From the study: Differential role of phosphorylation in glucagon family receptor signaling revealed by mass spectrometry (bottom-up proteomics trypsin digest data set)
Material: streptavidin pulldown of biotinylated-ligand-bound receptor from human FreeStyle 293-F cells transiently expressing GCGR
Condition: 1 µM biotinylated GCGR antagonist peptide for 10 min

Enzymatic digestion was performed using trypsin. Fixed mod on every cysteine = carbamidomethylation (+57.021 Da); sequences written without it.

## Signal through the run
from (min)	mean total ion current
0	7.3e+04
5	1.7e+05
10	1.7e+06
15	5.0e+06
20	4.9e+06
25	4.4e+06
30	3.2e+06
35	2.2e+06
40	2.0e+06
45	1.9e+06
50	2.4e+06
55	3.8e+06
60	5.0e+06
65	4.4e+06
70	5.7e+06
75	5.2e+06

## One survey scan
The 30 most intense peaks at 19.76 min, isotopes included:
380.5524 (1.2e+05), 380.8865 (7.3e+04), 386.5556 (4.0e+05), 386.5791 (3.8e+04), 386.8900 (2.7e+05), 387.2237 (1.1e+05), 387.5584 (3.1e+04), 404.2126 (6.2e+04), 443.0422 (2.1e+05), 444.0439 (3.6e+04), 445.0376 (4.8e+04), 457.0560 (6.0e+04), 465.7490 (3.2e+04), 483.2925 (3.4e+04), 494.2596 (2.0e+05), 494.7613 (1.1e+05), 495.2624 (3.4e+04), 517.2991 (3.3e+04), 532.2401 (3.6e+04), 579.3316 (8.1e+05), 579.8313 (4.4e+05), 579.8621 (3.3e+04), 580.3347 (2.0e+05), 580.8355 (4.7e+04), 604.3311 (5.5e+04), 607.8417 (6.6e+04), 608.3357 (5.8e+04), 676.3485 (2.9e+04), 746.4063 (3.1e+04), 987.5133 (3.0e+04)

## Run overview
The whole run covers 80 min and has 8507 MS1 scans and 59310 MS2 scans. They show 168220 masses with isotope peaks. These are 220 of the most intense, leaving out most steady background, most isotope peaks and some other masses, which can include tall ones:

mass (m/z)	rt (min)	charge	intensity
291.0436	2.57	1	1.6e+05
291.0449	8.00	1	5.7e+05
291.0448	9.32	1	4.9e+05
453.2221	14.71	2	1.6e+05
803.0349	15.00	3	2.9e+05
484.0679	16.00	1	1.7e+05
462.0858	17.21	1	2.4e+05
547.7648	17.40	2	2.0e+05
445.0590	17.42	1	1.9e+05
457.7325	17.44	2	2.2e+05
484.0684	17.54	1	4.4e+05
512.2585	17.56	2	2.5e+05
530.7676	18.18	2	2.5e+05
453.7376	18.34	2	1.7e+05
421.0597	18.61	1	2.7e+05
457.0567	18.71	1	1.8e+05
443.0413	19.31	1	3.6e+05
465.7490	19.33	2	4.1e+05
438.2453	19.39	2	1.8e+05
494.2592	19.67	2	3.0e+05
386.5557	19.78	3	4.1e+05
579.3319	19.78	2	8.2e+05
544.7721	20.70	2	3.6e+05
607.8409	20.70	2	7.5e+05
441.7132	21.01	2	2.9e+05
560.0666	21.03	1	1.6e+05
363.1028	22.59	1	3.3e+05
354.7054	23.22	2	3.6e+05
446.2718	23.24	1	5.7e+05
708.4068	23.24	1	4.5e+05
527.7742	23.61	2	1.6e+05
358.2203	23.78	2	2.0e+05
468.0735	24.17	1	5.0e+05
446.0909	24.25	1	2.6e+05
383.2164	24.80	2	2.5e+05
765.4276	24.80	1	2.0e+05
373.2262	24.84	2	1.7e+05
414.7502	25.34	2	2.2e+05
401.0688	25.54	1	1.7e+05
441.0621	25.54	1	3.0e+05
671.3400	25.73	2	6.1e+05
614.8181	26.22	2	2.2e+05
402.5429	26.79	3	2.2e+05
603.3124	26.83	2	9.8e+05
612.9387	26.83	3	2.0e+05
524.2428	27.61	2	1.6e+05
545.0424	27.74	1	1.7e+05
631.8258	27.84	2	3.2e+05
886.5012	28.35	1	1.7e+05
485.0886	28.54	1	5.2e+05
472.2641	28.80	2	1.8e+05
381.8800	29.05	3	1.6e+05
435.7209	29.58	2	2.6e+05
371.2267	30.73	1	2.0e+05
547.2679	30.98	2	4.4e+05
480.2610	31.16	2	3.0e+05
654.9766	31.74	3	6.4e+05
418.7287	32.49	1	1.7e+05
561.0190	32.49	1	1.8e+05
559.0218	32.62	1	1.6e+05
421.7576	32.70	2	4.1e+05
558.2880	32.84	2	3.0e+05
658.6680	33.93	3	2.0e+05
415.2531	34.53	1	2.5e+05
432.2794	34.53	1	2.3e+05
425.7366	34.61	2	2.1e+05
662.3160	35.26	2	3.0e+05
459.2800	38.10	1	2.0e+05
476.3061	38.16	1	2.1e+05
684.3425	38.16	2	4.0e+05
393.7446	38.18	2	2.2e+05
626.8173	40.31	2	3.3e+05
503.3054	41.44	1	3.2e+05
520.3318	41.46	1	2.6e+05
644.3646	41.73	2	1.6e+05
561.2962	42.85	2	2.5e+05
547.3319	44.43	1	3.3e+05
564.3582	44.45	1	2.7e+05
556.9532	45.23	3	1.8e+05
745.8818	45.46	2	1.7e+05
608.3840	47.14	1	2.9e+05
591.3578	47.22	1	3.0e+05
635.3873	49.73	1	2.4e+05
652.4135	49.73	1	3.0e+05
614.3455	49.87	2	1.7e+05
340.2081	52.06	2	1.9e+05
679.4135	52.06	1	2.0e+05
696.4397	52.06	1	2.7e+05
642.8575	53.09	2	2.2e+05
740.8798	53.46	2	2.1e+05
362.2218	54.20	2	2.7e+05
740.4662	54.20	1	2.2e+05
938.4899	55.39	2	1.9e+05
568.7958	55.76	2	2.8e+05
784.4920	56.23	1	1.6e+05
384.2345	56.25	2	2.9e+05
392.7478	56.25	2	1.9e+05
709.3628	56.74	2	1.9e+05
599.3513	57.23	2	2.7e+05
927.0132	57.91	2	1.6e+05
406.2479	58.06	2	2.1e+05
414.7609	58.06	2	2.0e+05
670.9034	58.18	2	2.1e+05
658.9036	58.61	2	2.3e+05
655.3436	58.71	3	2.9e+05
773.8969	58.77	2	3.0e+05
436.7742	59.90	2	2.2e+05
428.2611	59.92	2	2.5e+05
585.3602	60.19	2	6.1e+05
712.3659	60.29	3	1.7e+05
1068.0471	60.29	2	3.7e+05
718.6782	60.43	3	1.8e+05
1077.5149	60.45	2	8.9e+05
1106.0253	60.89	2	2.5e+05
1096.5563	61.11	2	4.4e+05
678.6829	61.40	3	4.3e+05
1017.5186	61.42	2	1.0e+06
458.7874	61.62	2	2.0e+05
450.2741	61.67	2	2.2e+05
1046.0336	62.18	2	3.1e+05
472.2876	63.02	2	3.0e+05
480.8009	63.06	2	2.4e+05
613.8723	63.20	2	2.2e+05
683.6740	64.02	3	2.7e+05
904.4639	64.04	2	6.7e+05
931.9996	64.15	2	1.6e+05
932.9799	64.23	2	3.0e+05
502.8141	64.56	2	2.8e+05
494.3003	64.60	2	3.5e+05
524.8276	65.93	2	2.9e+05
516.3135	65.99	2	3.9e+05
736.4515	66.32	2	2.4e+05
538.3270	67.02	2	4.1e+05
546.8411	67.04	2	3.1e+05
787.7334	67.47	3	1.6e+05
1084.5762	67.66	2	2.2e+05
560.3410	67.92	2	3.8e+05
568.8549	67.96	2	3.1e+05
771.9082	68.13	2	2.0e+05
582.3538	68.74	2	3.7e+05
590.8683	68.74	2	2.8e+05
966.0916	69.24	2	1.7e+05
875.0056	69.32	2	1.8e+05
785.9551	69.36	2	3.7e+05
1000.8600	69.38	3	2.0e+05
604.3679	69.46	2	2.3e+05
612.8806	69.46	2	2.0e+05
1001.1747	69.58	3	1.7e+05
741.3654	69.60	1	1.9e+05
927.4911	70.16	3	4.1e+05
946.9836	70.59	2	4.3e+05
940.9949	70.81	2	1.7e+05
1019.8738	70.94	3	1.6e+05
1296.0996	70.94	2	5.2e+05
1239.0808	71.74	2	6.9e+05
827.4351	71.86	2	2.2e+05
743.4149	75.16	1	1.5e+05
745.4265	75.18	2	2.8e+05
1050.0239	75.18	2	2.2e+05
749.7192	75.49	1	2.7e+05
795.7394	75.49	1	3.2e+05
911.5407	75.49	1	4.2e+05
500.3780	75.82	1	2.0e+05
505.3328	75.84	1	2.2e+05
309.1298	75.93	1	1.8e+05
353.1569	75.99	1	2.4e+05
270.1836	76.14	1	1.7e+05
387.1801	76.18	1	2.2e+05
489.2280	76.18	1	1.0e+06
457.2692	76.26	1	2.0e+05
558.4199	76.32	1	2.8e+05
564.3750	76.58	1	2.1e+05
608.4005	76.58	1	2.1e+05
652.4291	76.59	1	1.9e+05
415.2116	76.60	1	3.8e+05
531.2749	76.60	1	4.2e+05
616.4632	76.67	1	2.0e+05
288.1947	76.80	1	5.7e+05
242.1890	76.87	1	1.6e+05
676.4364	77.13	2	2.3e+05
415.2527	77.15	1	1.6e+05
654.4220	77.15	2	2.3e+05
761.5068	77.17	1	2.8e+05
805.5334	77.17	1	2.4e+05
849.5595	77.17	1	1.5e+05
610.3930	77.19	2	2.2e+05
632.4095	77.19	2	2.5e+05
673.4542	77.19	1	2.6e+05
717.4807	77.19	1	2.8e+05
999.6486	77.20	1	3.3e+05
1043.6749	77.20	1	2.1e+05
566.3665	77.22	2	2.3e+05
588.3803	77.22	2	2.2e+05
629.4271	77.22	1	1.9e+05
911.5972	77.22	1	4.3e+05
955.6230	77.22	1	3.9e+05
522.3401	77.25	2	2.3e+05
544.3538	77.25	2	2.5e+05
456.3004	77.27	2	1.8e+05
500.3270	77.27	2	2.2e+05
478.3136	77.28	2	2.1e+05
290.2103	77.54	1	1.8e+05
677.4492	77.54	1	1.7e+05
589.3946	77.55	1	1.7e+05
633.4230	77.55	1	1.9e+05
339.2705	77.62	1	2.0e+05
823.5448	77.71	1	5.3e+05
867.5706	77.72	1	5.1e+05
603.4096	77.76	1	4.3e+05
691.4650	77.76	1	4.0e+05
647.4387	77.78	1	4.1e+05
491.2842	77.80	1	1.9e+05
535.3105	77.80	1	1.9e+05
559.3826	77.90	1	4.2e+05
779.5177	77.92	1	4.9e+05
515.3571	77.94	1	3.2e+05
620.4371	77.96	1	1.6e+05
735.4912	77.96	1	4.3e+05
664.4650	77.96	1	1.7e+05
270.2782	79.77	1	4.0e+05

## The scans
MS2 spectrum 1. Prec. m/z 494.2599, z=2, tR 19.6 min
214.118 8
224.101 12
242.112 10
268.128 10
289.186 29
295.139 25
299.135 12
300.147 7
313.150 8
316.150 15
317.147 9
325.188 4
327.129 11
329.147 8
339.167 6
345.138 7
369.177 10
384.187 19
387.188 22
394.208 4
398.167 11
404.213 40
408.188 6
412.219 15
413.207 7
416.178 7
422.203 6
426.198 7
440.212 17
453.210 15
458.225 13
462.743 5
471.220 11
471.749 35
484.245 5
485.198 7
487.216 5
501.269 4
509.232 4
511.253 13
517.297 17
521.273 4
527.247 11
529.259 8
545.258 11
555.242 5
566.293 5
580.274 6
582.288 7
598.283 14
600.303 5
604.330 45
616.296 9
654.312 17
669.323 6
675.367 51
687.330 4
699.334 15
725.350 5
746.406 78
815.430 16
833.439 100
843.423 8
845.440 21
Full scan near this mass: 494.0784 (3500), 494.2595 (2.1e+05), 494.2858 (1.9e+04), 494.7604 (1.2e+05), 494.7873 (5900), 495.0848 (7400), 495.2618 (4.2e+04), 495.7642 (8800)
Labelled peaks: 289.186 y3 | 387.188 y4-NH3 | 404.213 y4 | 453.210 b5-H2O | 471.220 b5 | 517.297 y5 | 566.293 b6-H2O | 699.334 b7
Best hit: QAAEALDAAK
Confidence: 0.90
Close rivals: none found
From: Intestinal-type alkaline phosphatase (ALPI, P09923)

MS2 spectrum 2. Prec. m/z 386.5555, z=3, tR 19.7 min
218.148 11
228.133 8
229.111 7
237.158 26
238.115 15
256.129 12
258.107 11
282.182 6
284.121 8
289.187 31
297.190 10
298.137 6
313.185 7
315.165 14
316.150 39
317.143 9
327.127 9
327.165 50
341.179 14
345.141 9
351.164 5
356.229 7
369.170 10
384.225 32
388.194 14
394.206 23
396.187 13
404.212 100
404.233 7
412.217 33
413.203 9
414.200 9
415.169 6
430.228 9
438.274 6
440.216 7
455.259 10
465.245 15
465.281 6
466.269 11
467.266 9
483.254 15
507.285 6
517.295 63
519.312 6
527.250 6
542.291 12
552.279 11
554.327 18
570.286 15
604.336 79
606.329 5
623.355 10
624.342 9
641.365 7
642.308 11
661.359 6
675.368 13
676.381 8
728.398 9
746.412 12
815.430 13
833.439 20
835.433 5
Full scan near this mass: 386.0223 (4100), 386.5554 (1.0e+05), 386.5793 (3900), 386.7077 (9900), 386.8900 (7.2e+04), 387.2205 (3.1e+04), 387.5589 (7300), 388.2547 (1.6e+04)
Labelled peaks: 218.148 y2 | 256.129 internal PSA | 258.107 internal DAA | 289.187 y3 | 313.185 internal KPS | 316.150 internal SID | 327.165 internal PSAA | 384.225 internal KPSA | 404.212 y4 | 414.200 internal PSAAS | 465.281 b5-H2O | 466.269 b5-NH3 | 517.295 y5 | 554.327 b6 | 604.336 y6 | 623.355 b7-H2O | 624.342 b7-NH3 | 641.365 b7 | 675.368 y7 | 728.398 y8-H2O | 746.412 y8 | 815.430 y9-H2O | 833.439 y9
Best hit: VKPSAASIDAAK
Confidence: 0.99
Close rivals: none found
From: Streptavidin (P22629, Streptomyces avidinii), a common contaminant

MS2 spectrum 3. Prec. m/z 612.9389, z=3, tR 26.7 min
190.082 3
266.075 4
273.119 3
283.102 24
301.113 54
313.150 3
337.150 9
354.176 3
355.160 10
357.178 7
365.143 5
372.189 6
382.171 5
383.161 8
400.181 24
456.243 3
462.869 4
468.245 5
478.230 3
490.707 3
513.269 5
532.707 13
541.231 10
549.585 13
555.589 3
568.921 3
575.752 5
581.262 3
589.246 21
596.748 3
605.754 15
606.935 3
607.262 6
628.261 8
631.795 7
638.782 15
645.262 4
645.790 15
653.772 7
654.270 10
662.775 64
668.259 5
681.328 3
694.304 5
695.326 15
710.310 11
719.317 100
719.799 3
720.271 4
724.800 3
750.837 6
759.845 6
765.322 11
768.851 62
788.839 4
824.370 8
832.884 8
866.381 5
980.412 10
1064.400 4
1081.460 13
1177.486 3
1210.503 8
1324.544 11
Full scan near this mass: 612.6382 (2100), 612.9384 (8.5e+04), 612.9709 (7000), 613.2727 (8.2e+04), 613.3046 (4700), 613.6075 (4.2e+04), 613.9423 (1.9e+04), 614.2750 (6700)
Labelled peaks: 273.119 a3 | 283.102 b3-H2O | 301.113 b3 | 357.178 internal INE | 372.189 a4 | 382.171 b4-H2O | 383.161 y6 2+ | 400.181 b4 | 456.243 internal VINE | 490.707 y8 2+ | 513.269 b5 | 541.231 y9 2+ | 555.589 y14 3+ | 596.748 y10-H2O 2+ | 605.754 y10 2+ | 606.935 prec-H2O 3+ | 607.262 prec-NH3 3+ | 628.261 y5 | 653.772 y11-H2O 2+ | 654.270 y11-NH3 2+ | 662.775 y11 2+ | 710.310 y12-H2O 2+ | 719.317 y12 2+ | 759.845 y13-H2O 2+ | 765.322 y6 | 768.851 y13 2+ | 788.839 b14 2+ | 824.370 y14-NH3 2+ | 832.884 y14 2+ | 980.412 y8 | 1081.460 y9 | 1210.503 y10 | 1324.544 y11
Best hit: DGQVINETSQHHDDLE
Confidence: 0.99
Close rivals: none found
From: Vimentin (VIM, P08670)

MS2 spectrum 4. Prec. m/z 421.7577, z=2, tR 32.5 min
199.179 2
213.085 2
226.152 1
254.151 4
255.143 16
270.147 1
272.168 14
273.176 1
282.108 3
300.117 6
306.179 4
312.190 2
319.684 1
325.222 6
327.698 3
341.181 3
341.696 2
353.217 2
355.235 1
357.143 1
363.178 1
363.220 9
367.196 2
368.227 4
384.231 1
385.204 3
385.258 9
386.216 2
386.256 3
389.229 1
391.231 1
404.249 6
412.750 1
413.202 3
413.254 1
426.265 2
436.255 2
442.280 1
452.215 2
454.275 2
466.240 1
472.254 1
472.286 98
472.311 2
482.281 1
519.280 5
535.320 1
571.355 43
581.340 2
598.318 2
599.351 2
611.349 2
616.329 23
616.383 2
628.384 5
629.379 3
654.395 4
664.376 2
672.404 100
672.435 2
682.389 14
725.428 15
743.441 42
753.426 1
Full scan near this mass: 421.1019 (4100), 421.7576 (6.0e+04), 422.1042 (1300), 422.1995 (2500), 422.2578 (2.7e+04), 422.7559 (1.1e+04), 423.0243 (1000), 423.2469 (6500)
Labelled peaks: 254.151 b3-H2O | 255.143 y2-NH3 | 272.168 y2 | 327.698 y6-H2O 2+ | 353.217 b4-H2O | 363.220 y7-H2O 2+ | 368.227 y3-NH3 | 385.258 y3 | 412.750 prec-H2O 2+ | 454.275 y4-H2O | 472.286 y4 | 571.355 b6 | 654.395 y6-H2O | 672.404 y6 | 725.428 y7-H2O | 743.441 y7
Best hit: VATVSLPR
Confidence: 0.99
Close rivals: none found
From: Trypsin (P00761, Sus scrofa), a common contaminant

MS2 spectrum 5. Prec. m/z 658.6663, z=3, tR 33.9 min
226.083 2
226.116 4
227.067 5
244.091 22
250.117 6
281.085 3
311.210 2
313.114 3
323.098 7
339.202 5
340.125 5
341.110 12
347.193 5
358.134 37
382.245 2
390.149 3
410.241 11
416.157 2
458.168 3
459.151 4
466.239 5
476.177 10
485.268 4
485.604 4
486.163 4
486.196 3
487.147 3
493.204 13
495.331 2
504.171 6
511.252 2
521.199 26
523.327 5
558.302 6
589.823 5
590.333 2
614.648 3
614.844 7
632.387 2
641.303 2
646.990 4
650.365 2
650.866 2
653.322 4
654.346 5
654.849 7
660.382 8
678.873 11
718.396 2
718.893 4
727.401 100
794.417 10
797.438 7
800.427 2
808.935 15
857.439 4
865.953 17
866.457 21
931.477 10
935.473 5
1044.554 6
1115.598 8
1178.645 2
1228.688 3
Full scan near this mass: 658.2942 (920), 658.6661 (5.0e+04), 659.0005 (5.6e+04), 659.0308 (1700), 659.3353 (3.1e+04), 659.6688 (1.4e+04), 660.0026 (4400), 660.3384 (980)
Labelled peaks: 226.083 b2-H2O | 227.067 b2-NH3 | 244.091 b2 | 339.202 internal PGAI | 340.125 b3-H2O | 341.110 b3-NH3 | 347.193 y3 | 358.134 b3 | 410.241 internal PGAIA | 466.239 y8 2+ | 493.204 a4 | 504.171 b4-NH3 | 511.252 internal PNVAE | 521.199 b4 | 523.327 internal PGAIAI | 558.302 y10 2+ | 614.844 y11 2+ | 650.365 y12 2+ | 650.866 y12 2+ M+1 | 678.873 y13 2+ | 718.396 y14-H2O 2+ | 718.893 y14-NH3 2+ | 727.401 y14 2+ | 794.417 y7 | 808.935 y15 2+ | 857.439 y16-NH3 2+ | 865.953 y16 2+ | 866.457 y16 2+ M+1 | 931.477 y8 | 1044.554 y9 | 1115.598 y10 | 1228.688 y11
Best hit: DQNYPGAIAIHHPNVAEK
Confidence: 0.99
Close rivals: none found
From: Protease 1 (P15636, Achromobacter lyticus), a common contaminant

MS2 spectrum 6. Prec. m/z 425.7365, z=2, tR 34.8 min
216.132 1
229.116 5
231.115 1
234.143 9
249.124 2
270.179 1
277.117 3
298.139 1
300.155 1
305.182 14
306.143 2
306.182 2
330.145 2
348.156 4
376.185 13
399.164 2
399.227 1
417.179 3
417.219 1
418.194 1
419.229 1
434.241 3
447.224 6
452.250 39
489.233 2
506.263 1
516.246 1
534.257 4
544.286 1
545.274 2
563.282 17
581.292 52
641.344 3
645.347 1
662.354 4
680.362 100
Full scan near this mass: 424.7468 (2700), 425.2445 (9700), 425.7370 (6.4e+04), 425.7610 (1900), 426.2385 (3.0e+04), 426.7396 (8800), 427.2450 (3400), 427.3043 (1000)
Labelled peaks: 216.132 y2-H2O | 234.143 y2 | 249.124 internal EF-CO | 270.179 b3 | 277.117 internal EF | 305.182 y3 | 306.143 internal FAS | 330.145 internal EFA-H2O | 348.156 internal EFA | 376.185 internal VEF | 399.227 b4 | 417.219 prec-NH3 2+ | 434.241 y4-H2O | 447.224 internal VEFA | 452.250 y4 | 563.282 y5-H2O | 581.292 y5 | 662.354 y6-H2O | 680.362 y6
Best hit: GIVEFASK
Confidence: 0.99
Close rivals: none found
From: Splicing factor, proline- and glutamine-rich (SFPQ, P23246)

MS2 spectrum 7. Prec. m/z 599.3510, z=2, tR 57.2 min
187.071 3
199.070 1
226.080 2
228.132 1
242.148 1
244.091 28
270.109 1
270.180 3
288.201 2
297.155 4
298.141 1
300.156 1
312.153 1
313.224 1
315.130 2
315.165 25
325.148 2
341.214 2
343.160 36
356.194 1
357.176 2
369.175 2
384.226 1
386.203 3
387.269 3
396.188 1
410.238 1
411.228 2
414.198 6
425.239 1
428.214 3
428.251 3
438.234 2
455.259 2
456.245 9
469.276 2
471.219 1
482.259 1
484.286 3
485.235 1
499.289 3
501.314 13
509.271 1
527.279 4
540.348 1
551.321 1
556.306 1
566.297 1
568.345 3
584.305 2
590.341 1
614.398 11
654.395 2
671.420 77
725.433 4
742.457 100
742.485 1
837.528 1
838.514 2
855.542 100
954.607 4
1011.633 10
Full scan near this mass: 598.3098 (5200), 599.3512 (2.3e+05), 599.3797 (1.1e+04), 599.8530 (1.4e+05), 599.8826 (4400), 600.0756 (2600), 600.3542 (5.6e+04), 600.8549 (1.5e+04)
Labelled peaks: 187.071 b2 | 226.080 b3-H2O | 228.132 internal LN | 242.148 internal IAG | 244.091 b3 | 270.180 internal GVI | 288.201 y2 | 315.165 a4 | 325.148 b4-H2O | 343.160 b4 | 356.194 internal AGLN | 384.226 internal GLNV | 387.269 y3 | 428.251 a5 | 438.234 b5-H2O | 456.245 b5 | 484.286 y4-NH3 | 499.289 a6 | 501.314 y4 | 509.271 b6-H2O | 527.279 b6 | 556.306 a7 | 566.297 b7-H2O | 584.305 b7 | 590.341 prec-H2O 2+ | 614.398 y5 | 654.395 y6-NH3 | 671.420 y6 | 725.433 y7-NH3 | 742.457 y7 | 838.514 y8-NH3 | 855.542 y8 | 954.607 y9 | 1011.633 y10
Best hit: DAGVIAGLNVLR
Confidence: 0.99
Close rivals: none found
From: Heat shock 70 kDa protein 1A (HSPA1A, P0DMV8) (or a close relative)

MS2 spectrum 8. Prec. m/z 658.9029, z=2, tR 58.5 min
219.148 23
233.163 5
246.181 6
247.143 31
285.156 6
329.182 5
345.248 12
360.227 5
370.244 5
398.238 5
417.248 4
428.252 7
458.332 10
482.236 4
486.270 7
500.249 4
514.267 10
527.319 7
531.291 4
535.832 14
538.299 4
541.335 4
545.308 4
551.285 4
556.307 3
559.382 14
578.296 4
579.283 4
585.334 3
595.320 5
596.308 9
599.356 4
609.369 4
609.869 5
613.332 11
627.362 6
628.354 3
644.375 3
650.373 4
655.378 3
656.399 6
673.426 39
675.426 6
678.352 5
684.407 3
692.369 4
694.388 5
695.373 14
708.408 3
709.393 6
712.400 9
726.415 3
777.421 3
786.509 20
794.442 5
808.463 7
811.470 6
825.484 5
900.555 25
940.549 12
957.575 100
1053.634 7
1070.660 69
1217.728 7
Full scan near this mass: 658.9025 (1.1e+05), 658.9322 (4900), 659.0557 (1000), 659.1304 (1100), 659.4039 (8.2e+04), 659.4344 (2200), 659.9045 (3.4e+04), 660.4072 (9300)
Labelled peaks: 219.148 a2 | 246.181 y2 | 247.143 b2 | 285.156 internal IGN | 329.182 internal LNT | 345.248 y3 | 360.227 b3 | 398.238 internal IGNL | 417.248 b4 | 428.252 internal NTLV | 458.332 y4 | 514.267 b5-NH3 | 527.319 y10-NH3 2+ | 531.291 b5 | 535.832 y10 2+ | 559.382 y5 | 609.369 y11 2+ | 609.869 y11 2+ M+1 | 627.362 b6-NH3 | 644.375 b6 | 656.399 y6-NH3 | 673.426 y6 | 786.509 y7 | 900.555 y8 | 940.549 y9-NH3 | 957.575 y9 | 1053.634 y10-NH3 | 1070.660 y10 | 1217.728 y11
Best hit: VFIGNLNTLVVK
Confidence: 0.99
Close rivals: none found
From: Heterogeneous nuclear ribonucleoproteins C1/C2 (HNRNPC, P07910) (or a close relative)

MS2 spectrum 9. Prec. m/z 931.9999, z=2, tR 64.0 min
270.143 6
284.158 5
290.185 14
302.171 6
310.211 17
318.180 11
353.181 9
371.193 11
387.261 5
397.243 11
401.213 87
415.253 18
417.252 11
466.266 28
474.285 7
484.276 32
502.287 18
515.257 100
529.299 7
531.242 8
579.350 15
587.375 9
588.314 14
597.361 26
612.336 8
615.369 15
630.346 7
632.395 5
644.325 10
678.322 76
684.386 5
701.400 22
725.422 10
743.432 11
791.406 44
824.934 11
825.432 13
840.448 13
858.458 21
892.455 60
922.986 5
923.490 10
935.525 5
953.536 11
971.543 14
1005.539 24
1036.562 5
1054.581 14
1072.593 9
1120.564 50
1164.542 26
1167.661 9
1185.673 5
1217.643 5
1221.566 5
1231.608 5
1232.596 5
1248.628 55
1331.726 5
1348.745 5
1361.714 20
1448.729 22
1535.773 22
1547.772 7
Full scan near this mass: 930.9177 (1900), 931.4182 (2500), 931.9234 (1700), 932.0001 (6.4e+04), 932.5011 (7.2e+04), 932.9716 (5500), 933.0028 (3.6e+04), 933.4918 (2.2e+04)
Labelled peaks: 302.171 internal TIS | 310.211 b3-H2O | 387.261 a4 | 397.243 b4-H2O | 401.213 y3 | 415.253 b4 | 484.276 b5-H2O | 502.287 b5 | 515.257 y4 | 587.375 a6 | 597.361 b6-H2O | 615.369 b6 | 678.322 y5 | 725.422 b7-H2O | 743.432 b7 | 791.406 y6 | 824.934 y14 2+ | 825.432 y14 2+ M+1 | 840.448 b8-H2O | 858.458 b8 | 892.455 y7 | 922.986 prec-H2O 2+ | 923.490 prec-NH3 2+ | 953.536 b9-H2O | 971.543 b9 | 1005.539 y8 | 1054.581 b10-H2O | 1072.593 b10 | 1120.564 y9 | 1167.661 b11-H2O | 1185.673 b11 | 1231.608 y10-NH3 | 1248.628 y10 | 1331.726 b12-NH3 | 1348.745 b12 | 1361.714 y11 | 1448.729 y12 | 1535.773 y13
Best hit: ITISSLQDLTLYNPER
Confidence: 0.99
Close rivals: none found
From: Insulin-like growth factor 2 mRNA-binding protein 1 (IGF2BP1, Q9NZI8)

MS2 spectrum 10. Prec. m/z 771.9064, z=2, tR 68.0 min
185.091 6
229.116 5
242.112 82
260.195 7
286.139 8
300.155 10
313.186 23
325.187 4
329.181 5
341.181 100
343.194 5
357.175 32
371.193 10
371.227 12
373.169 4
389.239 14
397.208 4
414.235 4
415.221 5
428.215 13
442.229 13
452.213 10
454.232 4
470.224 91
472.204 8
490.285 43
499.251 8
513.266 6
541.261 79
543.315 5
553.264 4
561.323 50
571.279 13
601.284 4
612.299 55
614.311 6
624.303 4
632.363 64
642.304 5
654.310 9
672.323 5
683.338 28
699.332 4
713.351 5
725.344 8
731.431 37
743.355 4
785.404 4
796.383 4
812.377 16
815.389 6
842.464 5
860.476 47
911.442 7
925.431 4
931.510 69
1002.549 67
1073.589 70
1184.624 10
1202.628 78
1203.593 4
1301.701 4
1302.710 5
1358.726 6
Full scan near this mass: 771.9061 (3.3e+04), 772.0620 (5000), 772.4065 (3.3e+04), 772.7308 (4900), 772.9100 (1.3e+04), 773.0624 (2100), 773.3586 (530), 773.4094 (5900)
Labelled peaks: 185.091 b2 | 242.112 b3 | 260.195 y2 | 286.139 internal GVE | 300.155 internal VEA | 313.186 a4 | 341.181 b4 | 357.175 internal AGVE | 371.193 internal VEAA | 371.227 y3-H2O | 373.169 internal AATE | 389.239 y3 | 415.221 internal ATEI | 442.229 a5 | 452.213 b5-H2O | 470.224 b5 | 490.285 y4 | 513.266 a6 | 541.261 b6 | 543.315 y5-H2O | 561.323 y5 | 612.299 b7 | 632.363 y6 | 683.338 b8 | 731.431 y7 | 812.377 b9 | 842.464 y8-H2O | 860.476 y8 | 911.442 b10 | 931.510 y9 | 1002.549 y10 | 1073.589 y11 | 1184.624 y12-H2O | 1202.628 y12 | 1301.701 y13 | 1302.710 y13 M+1 | 1358.726 y14
Best hit: [+42.0106]-AAGVEAAAEVAATEIK
Confidence: 0.99
Close rivals: none found
From: Heterogeneous nuclear ribonucleoprotein M (HNRNPM, P52272)

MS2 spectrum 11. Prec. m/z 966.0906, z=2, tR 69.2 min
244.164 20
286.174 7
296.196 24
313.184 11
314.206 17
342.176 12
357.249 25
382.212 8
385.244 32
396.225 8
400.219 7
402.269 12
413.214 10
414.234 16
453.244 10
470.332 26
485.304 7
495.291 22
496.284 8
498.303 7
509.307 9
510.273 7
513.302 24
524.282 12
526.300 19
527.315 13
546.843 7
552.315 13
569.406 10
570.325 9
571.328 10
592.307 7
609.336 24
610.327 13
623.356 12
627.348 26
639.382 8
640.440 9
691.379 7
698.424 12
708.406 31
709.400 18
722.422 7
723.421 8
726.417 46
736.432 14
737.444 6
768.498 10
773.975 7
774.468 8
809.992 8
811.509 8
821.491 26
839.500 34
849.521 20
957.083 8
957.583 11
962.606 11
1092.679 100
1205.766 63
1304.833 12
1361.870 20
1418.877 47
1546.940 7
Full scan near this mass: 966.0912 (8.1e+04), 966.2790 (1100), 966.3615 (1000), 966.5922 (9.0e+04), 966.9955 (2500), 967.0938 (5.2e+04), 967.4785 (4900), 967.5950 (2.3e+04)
Labelled peaks: 244.164 y2 | 296.196 b3-H2O | 314.206 b3 | 342.176 internal QGGV | 357.249 y3 | 385.244 b4 | 414.234 internal TIAQ | 453.244 internal PNIQ | 470.332 y4 | 495.291 b5-H2O | 496.284 b5-NH3 | 513.302 b5 | 524.282 internal PNIQA | 546.843 y10 2+ | 552.315 b6-H2O | 569.406 y5 | 570.325 b6 | 609.336 b7-H2O | 610.327 b7-NH3 | 623.356 internal PNIQAV | 627.348 b7 | 640.440 y6 | 698.424 a8 | 708.406 b8-H2O | 726.417 b8 | 768.498 y7 | 773.975 y15 2+ | 811.509 a9 | 821.491 b9-H2O | 839.500 b9 | 957.083 prec-H2O 2+ | 957.583 prec-NH3 2+ | 1092.679 y10 | 1205.766 y11 | 1304.833 y12 | 1361.870 y13 | 1418.877 y14 | 1546.940 y15
Best hit: VTIAQGGVLPNIQAVLLPK
Confidence: 0.99
Close rivals: none found
From: Histone H2AX (H2AX, P16104) (or a close relative)

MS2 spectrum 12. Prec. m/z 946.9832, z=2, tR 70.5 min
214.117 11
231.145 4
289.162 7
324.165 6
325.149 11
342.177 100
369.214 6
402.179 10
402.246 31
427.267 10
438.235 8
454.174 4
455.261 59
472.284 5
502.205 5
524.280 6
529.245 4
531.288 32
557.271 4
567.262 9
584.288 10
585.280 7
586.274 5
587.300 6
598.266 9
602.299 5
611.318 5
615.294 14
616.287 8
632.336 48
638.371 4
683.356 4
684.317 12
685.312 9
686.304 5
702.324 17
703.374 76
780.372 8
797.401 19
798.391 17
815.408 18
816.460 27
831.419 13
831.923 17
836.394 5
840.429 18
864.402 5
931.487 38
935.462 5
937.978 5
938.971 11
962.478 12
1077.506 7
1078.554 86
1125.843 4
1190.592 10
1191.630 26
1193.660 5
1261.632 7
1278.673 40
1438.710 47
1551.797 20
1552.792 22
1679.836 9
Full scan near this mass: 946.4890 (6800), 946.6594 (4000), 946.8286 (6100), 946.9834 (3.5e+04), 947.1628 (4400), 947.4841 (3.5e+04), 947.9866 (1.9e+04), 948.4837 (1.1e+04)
Labelled peaks: 214.117 b2 | 289.162 y2 | 324.165 b3-H2O | 325.149 b3-NH3 | 342.177 b3 | 402.179 internal QIC | 402.246 y3 | 427.267 a4 | 438.235 b4-NH3 | 455.261 b4 | 531.288 y4 | 587.300 a5 | 598.266 b5-NH3 | 615.294 b5 | 632.336 y5 | 684.317 b6-H2O | 702.324 b6 | 703.374 y6 | 797.401 b7-H2O | 798.391 b7-NH3 | 815.408 b7 | 816.460 y7 | 831.419 y14-H2O 2+ | 831.923 y14-NH3 2+ | 840.429 y14 2+ | 931.487 y8 | 937.978 prec-H2O 2+ | 962.478 b8 | 1077.506 b9 | 1078.554 y9 | 1190.592 b10 | 1191.630 y10 | 1261.632 b11 | 1278.673 y11 | 1438.710 y12 | 1551.797 y13 | 1552.792 y13 M+1 | 1679.836 y14
Best hit: NVQICSIFDIATELNR
Confidence: 0.99
Close rivals: none found
From: Lipoamide acyltransferase component of branched-chain alpha-keto acid dehydrogenase complex, mitochondrial (DBT, P11182)

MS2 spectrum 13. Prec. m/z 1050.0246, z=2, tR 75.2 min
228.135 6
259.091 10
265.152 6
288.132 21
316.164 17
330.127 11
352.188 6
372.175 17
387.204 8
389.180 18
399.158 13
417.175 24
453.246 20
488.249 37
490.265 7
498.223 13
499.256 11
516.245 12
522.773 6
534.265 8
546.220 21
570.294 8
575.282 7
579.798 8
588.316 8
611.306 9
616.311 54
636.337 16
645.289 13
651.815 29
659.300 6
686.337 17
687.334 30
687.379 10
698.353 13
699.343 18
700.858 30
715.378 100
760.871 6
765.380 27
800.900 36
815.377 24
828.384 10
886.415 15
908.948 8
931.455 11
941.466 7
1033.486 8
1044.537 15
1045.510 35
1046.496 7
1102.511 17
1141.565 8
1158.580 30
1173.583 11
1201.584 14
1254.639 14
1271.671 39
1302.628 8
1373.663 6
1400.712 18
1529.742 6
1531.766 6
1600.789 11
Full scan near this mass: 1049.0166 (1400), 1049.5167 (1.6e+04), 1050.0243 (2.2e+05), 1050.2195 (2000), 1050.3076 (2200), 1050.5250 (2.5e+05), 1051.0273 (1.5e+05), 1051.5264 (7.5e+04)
Labelled peaks: 228.135 b2 | 265.152 y2 | 352.188 y3 | 372.175 internal LEE | 389.180 internal PQY | 453.246 b4 | 488.249 internal PQYV | 499.256 y4 | 570.294 y5 | 575.282 internal PQYVS | 588.316 a5 | 616.311 b5 | 698.353 b6-NH3 | 699.343 y6 | 715.378 b6 | 828.384 y7 | 941.466 y8 | 1045.510 b9 | 1141.565 b10-NH3 | 1158.580 b10 | 1254.639 b11-NH3 | 1271.671 b11 | 1400.712 b12 | 1529.742 b13 | 1600.789 b14
Best hit: NLPQYVSNELLEEAFSVF
Confidence: 0.98
Close rivals: none found
From: Non-POU domain-containing octamer-binding protein (NONO, Q15233)

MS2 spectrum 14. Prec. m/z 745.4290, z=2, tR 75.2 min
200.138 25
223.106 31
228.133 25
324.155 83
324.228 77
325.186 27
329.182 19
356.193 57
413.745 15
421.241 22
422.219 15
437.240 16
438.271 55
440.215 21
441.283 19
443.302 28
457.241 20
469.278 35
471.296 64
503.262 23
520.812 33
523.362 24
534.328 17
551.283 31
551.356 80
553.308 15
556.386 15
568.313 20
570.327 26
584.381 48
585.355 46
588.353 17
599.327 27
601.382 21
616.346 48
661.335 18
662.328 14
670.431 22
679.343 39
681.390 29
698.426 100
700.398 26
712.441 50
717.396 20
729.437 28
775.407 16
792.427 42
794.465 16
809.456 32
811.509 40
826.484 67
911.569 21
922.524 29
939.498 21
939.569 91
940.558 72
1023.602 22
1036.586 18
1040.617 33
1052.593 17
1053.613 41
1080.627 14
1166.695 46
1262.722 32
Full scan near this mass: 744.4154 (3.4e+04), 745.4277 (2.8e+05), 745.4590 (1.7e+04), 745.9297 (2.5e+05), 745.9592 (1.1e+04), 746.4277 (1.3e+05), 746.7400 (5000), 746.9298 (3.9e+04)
Labelled peaks: 200.138 a2 | 223.106 y2 | 228.133 b2 | 324.155 y3 | 324.228 internal IPL | 325.186 b3 | 329.182 internal NIT | 356.193 internal LQN | 421.241 b4-NH3 | 437.240 y4 | 438.271 b4 | 457.241 internal QNIT | 469.278 internal LQNI | 471.296 internal PLLF | 503.262 internal FLQN | 523.362 a5 | 534.328 b5-NH3 | 551.283 y5 | 551.356 b5 | 584.381 internal PLLFL | 661.335 y6-H2O | 670.431 a6 | 679.343 y6 | 681.390 b6-NH3 | 698.426 b6 | 712.441 internal PLLFLQ | 775.407 y7-NH3 | 792.427 y7 | 811.509 b7 | 911.569 a8 | 939.498 y8 | 939.569 b8 | 1036.586 b9-NH3 | 1053.613 b9 | 1166.695 b10 | 1262.722 y11
Best hit: NIPLLFLQNITGF
Confidence: 0.99
Close rivals: none found
From: Methylcrotonoyl-CoA carboxylase beta chain, mitochondrial (MCCC2, Q9HCC0)

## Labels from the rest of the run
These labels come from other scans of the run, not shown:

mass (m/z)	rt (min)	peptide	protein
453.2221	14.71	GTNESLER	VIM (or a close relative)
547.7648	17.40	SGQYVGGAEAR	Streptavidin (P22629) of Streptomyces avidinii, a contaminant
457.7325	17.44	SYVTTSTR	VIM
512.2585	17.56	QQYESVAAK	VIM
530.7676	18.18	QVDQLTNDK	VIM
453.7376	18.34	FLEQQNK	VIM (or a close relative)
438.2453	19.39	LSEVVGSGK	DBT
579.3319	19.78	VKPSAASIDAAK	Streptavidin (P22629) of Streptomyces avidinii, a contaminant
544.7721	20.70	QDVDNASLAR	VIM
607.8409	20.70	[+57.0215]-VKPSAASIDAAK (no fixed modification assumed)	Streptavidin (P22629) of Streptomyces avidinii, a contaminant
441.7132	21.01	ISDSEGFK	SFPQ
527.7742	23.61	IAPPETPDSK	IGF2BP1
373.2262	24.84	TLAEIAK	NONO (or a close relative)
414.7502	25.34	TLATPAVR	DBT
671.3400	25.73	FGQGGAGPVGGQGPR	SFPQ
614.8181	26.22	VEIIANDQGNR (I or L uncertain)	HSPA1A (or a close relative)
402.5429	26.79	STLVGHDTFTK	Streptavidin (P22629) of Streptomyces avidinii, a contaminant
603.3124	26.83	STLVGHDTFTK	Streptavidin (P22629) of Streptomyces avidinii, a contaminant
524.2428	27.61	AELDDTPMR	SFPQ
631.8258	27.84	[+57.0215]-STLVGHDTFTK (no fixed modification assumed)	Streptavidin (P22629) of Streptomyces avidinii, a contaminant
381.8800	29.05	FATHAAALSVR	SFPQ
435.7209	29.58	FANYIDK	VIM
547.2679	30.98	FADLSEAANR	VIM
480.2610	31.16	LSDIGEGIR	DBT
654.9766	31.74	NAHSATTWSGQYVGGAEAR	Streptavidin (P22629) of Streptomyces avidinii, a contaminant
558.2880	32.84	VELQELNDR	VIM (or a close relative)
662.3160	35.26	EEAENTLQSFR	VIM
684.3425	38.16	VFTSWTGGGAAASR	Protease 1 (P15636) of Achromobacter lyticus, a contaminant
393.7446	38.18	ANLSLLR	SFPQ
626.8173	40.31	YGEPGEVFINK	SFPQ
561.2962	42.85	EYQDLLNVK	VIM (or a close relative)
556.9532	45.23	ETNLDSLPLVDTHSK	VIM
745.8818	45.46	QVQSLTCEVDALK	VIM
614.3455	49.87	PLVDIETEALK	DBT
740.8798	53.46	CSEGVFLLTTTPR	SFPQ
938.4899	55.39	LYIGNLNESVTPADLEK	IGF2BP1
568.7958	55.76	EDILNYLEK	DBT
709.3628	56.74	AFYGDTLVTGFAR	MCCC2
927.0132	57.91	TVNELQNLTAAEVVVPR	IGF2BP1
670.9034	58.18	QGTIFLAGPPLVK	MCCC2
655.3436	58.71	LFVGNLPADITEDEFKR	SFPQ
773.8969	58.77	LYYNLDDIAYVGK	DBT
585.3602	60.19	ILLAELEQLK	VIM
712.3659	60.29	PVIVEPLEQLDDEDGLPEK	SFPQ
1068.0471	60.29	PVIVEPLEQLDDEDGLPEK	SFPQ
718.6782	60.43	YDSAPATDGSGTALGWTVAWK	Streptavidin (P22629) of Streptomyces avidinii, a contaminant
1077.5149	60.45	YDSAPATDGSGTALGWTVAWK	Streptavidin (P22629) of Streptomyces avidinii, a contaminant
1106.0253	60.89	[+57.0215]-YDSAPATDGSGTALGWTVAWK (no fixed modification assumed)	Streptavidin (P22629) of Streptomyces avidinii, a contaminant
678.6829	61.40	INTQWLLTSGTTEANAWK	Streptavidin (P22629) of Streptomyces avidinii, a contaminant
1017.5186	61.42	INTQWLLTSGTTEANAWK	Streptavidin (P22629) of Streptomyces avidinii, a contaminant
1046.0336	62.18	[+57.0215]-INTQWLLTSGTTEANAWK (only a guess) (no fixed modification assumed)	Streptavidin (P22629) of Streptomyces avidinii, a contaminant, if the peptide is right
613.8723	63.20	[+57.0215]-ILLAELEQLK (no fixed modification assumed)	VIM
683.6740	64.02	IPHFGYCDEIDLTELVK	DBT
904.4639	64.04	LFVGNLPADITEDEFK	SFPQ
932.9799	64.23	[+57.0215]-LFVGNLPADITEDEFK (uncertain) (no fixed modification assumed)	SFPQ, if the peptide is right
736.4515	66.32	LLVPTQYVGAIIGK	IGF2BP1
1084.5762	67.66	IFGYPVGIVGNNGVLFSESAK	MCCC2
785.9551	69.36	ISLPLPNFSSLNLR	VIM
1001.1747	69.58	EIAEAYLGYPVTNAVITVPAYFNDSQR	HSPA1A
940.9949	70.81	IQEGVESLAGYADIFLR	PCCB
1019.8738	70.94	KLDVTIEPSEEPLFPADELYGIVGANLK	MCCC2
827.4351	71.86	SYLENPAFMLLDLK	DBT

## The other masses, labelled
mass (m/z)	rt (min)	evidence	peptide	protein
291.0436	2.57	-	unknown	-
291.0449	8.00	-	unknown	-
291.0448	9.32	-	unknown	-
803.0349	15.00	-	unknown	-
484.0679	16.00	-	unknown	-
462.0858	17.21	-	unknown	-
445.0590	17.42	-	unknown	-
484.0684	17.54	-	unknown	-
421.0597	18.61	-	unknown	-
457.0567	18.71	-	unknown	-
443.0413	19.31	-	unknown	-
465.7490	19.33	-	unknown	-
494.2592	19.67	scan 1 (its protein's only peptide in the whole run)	QAAEALDAAK	ALPI (rests on one peptide)
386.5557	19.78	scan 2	VKPSAASIDAAK	Streptavidin (P22629) of Streptomyces avidinii, a contaminant
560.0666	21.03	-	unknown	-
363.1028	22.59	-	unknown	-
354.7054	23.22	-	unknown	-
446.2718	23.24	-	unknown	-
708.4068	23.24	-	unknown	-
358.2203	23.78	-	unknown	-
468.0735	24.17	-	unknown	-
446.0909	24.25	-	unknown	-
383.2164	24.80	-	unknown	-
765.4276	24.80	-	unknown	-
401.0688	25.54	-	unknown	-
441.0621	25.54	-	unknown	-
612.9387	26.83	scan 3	DGQVINETSQHHDDLE	VIM
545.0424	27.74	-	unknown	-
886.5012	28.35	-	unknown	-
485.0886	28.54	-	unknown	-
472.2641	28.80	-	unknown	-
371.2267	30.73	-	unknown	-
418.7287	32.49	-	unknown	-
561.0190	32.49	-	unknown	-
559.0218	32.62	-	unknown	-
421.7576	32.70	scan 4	VATVSLPR	Trypsin (P00761) of Sus scrofa, a contaminant
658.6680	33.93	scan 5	DQNYPGAIAIHHPNVAEK	Protease 1 (P15636) of Achromobacter lyticus, a contaminant
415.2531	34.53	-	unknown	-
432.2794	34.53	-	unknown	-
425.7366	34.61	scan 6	GIVEFASK	SFPQ
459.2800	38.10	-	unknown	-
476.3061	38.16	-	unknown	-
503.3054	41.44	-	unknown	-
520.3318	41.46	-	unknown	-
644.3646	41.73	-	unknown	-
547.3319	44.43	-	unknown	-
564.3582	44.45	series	probably a PEG-type polymer or detergent, one of a series 44.026 Da apart in neutral mass	-
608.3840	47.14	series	probably a PEG-type polymer or detergent, one of a series 44.026 Da apart in neutral mass	-
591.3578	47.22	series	probably a PEG-type polymer or detergent, one of a series 44.026 Da apart in neutral mass	-
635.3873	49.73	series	probably a PEG-type polymer or detergent, one of a series 44.026 Da apart in neutral mass	-
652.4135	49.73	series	probably a PEG-type polymer or detergent, one of a series 44.026 Da apart in neutral mass	-
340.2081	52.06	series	probably a PEG-type polymer or detergent, one of a series 44.026 Da apart in neutral mass	-
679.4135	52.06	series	probably a PEG-type polymer or detergent, one of a series 44.026 Da apart in neutral mass	-
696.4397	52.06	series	probably a PEG-type polymer or detergent, one of a series 44.026 Da apart in neutral mass	-
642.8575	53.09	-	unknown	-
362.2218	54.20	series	probably a PEG-type polymer or detergent, one of a series 44.026 Da apart in neutral mass	-
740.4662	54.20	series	probably a PEG-type polymer or detergent, one of a series 44.026 Da apart in neutral mass	-
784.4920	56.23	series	probably a PEG-type polymer or detergent, one of a series 44.026 Da apart in neutral mass	-
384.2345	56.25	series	probably a PEG-type polymer or detergent, one of a series 44.026 Da apart in neutral mass	-
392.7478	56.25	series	probably a PEG-type polymer or detergent, one of a series 44.026 Da apart in neutral mass	-
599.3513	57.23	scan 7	DAGVIAGLNVLR	HSPA1A (or a close relative)
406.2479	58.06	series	probably a PEG-type polymer or detergent, one of a series 44.026 Da apart in neutral mass	-
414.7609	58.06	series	probably a PEG-type polymer or detergent, one of a series 44.026 Da apart in neutral mass	-
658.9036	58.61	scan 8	VFIGNLNTLVVK	HNRNPC (or a close relative)
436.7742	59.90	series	probably a PEG-type polymer or detergent, one of a series 44.026 Da apart in neutral mass	-
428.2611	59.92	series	probably a PEG-type polymer or detergent, one of a series 44.026 Da apart in neutral mass	-
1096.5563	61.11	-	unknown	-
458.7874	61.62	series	probably a PEG-type polymer or detergent, one of a series 44.026 Da apart in neutral mass	-
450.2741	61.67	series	probably a PEG-type polymer or detergent, one of a series 44.026 Da apart in neutral mass	-
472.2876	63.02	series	probably a PEG-type polymer or detergent, one of a series 44.026 Da apart in neutral mass	-
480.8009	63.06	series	probably a PEG-type polymer or detergent, one of a series 44.026 Da apart in neutral mass	-
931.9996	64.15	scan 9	ITISSLQDLTLYNPER	IGF2BP1
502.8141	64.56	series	probably a PEG-type polymer or detergent, one of a series 44.026 Da apart in neutral mass	-
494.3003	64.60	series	probably a PEG-type polymer or detergent, one of a series 44.026 Da apart in neutral mass	-
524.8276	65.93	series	probably a PEG-type polymer or detergent, one of a series 44.026 Da apart in neutral mass	-
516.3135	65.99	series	probably a PEG-type polymer or detergent, one of a series 44.026 Da apart in neutral mass	-
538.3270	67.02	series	probably a PEG-type polymer or detergent, one of a series 44.026 Da apart in neutral mass	-
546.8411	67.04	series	probably a PEG-type polymer or detergent, one of a series 44.026 Da apart in neutral mass	-
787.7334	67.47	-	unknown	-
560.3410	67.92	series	probably a PEG-type polymer or detergent, one of a series 44.026 Da apart in neutral mass	-
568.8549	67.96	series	probably a PEG-type polymer or detergent, one of a series 44.026 Da apart in neutral mass	-
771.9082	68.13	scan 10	[+42.0106]-AAGVEAAAEVAATEIK	HNRNPM
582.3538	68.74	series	probably a PEG-type polymer or detergent, one of a series 44.026 Da apart in neutral mass	-
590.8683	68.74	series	probably a PEG-type polymer or detergent, one of a series 44.026 Da apart in neutral mass	-
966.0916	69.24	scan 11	VTIAQGGVLPNIQAVLLPK	H2AX (or a close relative)
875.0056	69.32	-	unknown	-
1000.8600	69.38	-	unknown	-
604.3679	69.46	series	probably a PEG-type polymer or detergent, one of a series 44.026 Da apart in neutral mass	-
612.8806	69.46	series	probably a PEG-type polymer or detergent, one of a series 44.026 Da apart in neutral mass	-
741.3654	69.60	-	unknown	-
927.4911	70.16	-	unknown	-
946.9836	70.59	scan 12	NVQICSIFDIATELNR	DBT
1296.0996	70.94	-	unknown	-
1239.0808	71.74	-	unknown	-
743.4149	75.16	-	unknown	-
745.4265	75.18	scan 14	NIPLLFLQNITGF	MCCC2
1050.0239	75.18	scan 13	NLPQYVSNELLEEAFSVF	NONO
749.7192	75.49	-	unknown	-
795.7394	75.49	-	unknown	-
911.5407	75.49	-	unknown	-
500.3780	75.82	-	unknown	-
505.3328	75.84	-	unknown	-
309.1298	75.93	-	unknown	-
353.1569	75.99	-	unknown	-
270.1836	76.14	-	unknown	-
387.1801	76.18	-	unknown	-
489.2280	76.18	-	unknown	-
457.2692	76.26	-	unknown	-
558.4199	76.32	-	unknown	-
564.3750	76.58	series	probably a PEG-type polymer or detergent, one of a series 44.026 Da apart in neutral mass	-
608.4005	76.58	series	probably a PEG-type polymer or detergent, one of a series 44.026 Da apart in neutral mass	-
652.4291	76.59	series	probably a PEG-type polymer or detergent, one of a series 44.026 Da apart in neutral mass	-
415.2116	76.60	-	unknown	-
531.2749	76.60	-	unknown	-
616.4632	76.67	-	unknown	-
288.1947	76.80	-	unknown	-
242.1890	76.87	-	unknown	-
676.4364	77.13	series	probably a PEG-type polymer or detergent, one of a series 44.026 Da apart in neutral mass	-
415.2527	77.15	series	probably a PEG-type polymer or detergent, one of a series 44.026 Da apart in neutral mass	-
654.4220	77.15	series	probably a PEG-type polymer or detergent, one of a series 44.026 Da apart in neutral mass	-
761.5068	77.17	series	probably a PEG-type polymer or detergent, one of a series 44.026 Da apart in neutral mass	-
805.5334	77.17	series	probably a PEG-type polymer or detergent, one of a series 44.026 Da apart in neutral mass	-
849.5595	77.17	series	probably a PEG-type polymer or detergent, one of a series 44.026 Da apart in neutral mass	-
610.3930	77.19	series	probably a PEG-type polymer or detergent, one of a series 44.026 Da apart in neutral mass	-
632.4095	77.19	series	probably a PEG-type polymer or detergent, one of a series 44.026 Da apart in neutral mass	-
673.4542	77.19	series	probably a PEG-type polymer or detergent, one of a series 44.026 Da apart in neutral mass	-
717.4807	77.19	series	probably a PEG-type polymer or detergent, one of a series 44.026 Da apart in neutral mass	-
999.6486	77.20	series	probably a PEG-type polymer or detergent, one of a series 44.026 Da apart in neutral mass	-
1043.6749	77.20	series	probably a PEG-type polymer or detergent, one of a series 44.026 Da apart in neutral mass	-
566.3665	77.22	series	probably a PEG-type polymer or detergent, one of a series 44.026 Da apart in neutral mass	-
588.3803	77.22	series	probably a PEG-type polymer or detergent, one of a series 44.026 Da apart in neutral mass	-
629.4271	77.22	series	probably a PEG-type polymer or detergent, one of a series 44.026 Da apart in neutral mass	-
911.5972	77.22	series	probably a PEG-type polymer or detergent, one of a series 44.026 Da apart in neutral mass	-
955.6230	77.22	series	probably a PEG-type polymer or detergent, one of a series 44.026 Da apart in neutral mass	-
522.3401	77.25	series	probably a PEG-type polymer or detergent, one of a series 44.026 Da apart in neutral mass	-
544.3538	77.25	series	probably a PEG-type polymer or detergent, one of a series 44.026 Da apart in neutral mass	-
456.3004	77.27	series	probably a PEG-type polymer or detergent, one of a series 44.026 Da apart in neutral mass	-
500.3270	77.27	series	probably a PEG-type polymer or detergent, one of a series 44.026 Da apart in neutral mass	-
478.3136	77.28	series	probably a PEG-type polymer or detergent, one of a series 44.026 Da apart in neutral mass	-
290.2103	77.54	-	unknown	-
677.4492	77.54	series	probably a PEG-type polymer or detergent, one of a series 44.026 Da apart in neutral mass	-
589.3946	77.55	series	probably a PEG-type polymer or detergent, one of a series 44.026 Da apart in neutral mass	-
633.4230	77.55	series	probably a PEG-type polymer or detergent, one of a series 44.026 Da apart in neutral mass	-
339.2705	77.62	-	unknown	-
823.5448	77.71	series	probably a PEG-type polymer or detergent, one of a series 44.026 Da apart in neutral mass	-
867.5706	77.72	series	probably a PEG-type polymer or detergent, one of a series 44.026 Da apart in neutral mass	-
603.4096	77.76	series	probably a PEG-type polymer or detergent, one of a series 44.026 Da apart in neutral mass	-
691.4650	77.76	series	probably a PEG-type polymer or detergent, one of a series 44.026 Da apart in neutral mass	-
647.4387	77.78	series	probably a PEG-type polymer or detergent, one of a series 44.026 Da apart in neutral mass	-
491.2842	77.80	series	probably a PEG-type polymer or detergent, one of a series 44.026 Da apart in neutral mass	-
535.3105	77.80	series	probably a PEG-type polymer or detergent, one of a series 44.026 Da apart in neutral mass	-
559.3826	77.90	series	probably a PEG-type polymer or detergent, one of a series 44.026 Da apart in neutral mass	-
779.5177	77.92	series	probably a PEG-type polymer or detergent, one of a series 44.026 Da apart in neutral mass	-
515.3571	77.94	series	probably a PEG-type polymer or detergent, one of a series 44.026 Da apart in neutral mass	-
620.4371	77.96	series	probably a PEG-type polymer or detergent, one of a series 44.026 Da apart in neutral mass	-
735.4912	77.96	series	probably a PEG-type polymer or detergent, one of a series 44.026 Da apart in neutral mass	-
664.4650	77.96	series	probably a PEG-type polymer or detergent, one of a series 44.026 Da apart in neutral mass	-
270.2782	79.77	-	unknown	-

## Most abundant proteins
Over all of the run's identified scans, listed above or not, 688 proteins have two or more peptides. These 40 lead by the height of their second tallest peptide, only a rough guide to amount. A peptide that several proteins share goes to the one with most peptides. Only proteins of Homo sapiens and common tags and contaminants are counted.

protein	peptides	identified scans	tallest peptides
Streptavidin (P22629, Streptomyces avidinii), a common contaminant	47	612	1.0e+06 9.8e+05 8.9e+05
Splicing factor, proline- and glutamine-rich (SFPQ, P23246)	62	658	6.7e+05 6.1e+05 5.8e+05
Vimentin (VIM, P08670)	62	490	6.1e+05 4.4e+05 3.7e+05
Heat shock 70 kDa protein 1A (HSPA1A, P0DMV8)	64	439	3.1e+05 3.0e+05 2.7e+05
Lipoamide acyltransferase component of branched-chain alpha-keto acid dehydrogenase complex, mitochondrial (DBT, P11182)	37	385	4.3e+05 3.0e+05 3.0e+05
Protease 1 (P15636, Achromobacter lyticus), a common contaminant	37	211	4.0e+05 2.9e+05 2.0e+05
Methylcrotonoyl-CoA carboxylase beta chain, mitochondrial (MCCC2, Q9HCC0)	77	517	2.8e+05 2.2e+05 2.1e+05
Non-POU domain-containing octamer-binding protein (NONO, Q15233)	40	321	2.9e+05 2.2e+05 1.9e+05
Insulin-like growth factor 2 mRNA-binding protein 1 (IGF2BP1, Q9NZI8)	39	252	2.4e+05 1.9e+05 1.6e+05
Polyadenylate-binding protein 1 (PABPC1, P11940)	49	266	1.5e+05 1.4e+05 1.2e+05
Tubulin alpha-1B chain (TUBA1B, P68363) (or a close relative)	37	211	1.5e+05 1.4e+05 1.4e+05
Insulin-like growth factor 2 mRNA-binding protein 3 (IGF2BP3, O00425)	31	131	1.4e+05 1.4e+05 8.3e+04
Heterogeneous nuclear ribonucleoproteins C1/C2 (HNRNPC, P07910)	20	120	2.3e+05 1.3e+05 1.2e+05
Replication protein A 70 kDa DNA-binding subunit (RPA1, P27694)	51	248	1.2e+05 1.2e+05 1.1e+05
Propionyl-CoA carboxylase beta chain, mitochondrial (PCCB, P05166)	34	241	1.7e+05 1.2e+05 1.1e+05
Heterogeneous nuclear ribonucleoprotein M (HNRNPM, P52272)	42	153	2.0e+05 1.2e+05 6.7e+04
Histone H2AX (H2AX, P16104) (or a close relative)	12	48	1.7e+05 1.2e+05 7.2e+04
Small ribosomal subunit protein eS7 (RPS7, P62081)	9	40	1.4e+05 1.2e+05 4.8e+04
Actin, cytoplasmic 2 (ACTG1, P63261)	27	161	1.3e+05 1.1e+05 1.0e+05
Replication protein A 32 kDa subunit (RPA2, P15927)	21	128	1.2e+05 1.1e+05 4.8e+04
Heterogeneous nuclear ribonucleoprotein A1 (HNRNPA1, P09651) (or a close relative)	21	162	1.2e+05 1.0e+05 8.5e+04
Ras GTPase-activating protein-binding protein 2 (G3BP2, Q9UN86)	25	112	1.2e+05 1.0e+05 4.3e+04
Histone H2B type 3-B (H2BC26, Q8N257) (or a close relative)	5	31	1.2e+05 1.0e+05 3.8e+04
Heterogeneous nuclear ribonucleoproteins A2/B1 (HNRNPA2B1, P22626)	17	127	1.3e+05 9.8e+04 9.6e+04
Barrier-to-autointegration factor (BANF1, O75531)	4	17	1.4e+05 9.3e+04 3.0e+04
Tubulin beta chain (TUBB, P07437)	42	232	1.0e+05 8.4e+04 7.7e+04
Single-stranded DNA-binding protein, mitochondrial (SSBP1, Q04837)	11	51	8.1e+04 7.4e+04 4.6e+04
Replication protein A 14 kDa subunit (RPA3, P35244)	12	48	1.2e+05 7.3e+04 3.9e+04
Polypyrimidine tract-binding protein 1 (PTBP1, P26599)	41	204	1.2e+05 7.1e+04 6.7e+04
RNA-binding protein 14 (RBM14, Q96PK6)	45	205	7.5e+04 7.0e+04 6.8e+04
Elongation factor 1-alpha 1 (EEF1A1, P68104) (or a close relative)	25	111	8.2e+04 7.0e+04 6.9e+04
ADP/ATP translocase 2 (SLC25A5, P05141)	29	107	1.0e+05 7.0e+04 6.6e+04
Large ribosomal subunit protein uL14 (RPL23, P62829)	8	73	1.3e+05 6.8e+04 4.2e+04
Ras GTPase-activating protein-binding protein 1 (G3BP1, Q13283)	23	172	1.2e+05 6.7e+04 4.3e+04
Acetyl-CoA carboxylase 1 (ACACA, Q13085)	132	504	1.6e+05 6.1e+04 4.9e+04
THO complex subunit 4 (ALYREF, Q86V81)	15	69	1.0e+05 6.1e+04 5.0e+04
Y-box-binding protein 3 (YBX3, P16989)	20	95	8.7e+04 6.0e+04 3.9e+04
RNA-binding protein FXR1 (FXR1, P51114)	35	121	5.9e+04 5.8e+04 5.4e+04
Small ribosomal subunit protein uS15 (RPS13, P62277)	7	27	8.1e+04 5.8e+04 2.3e+04
Caprin-1 (CAPRIN1, Q14444)	17	53	6.1e+04 5.7e+04 5.6e+04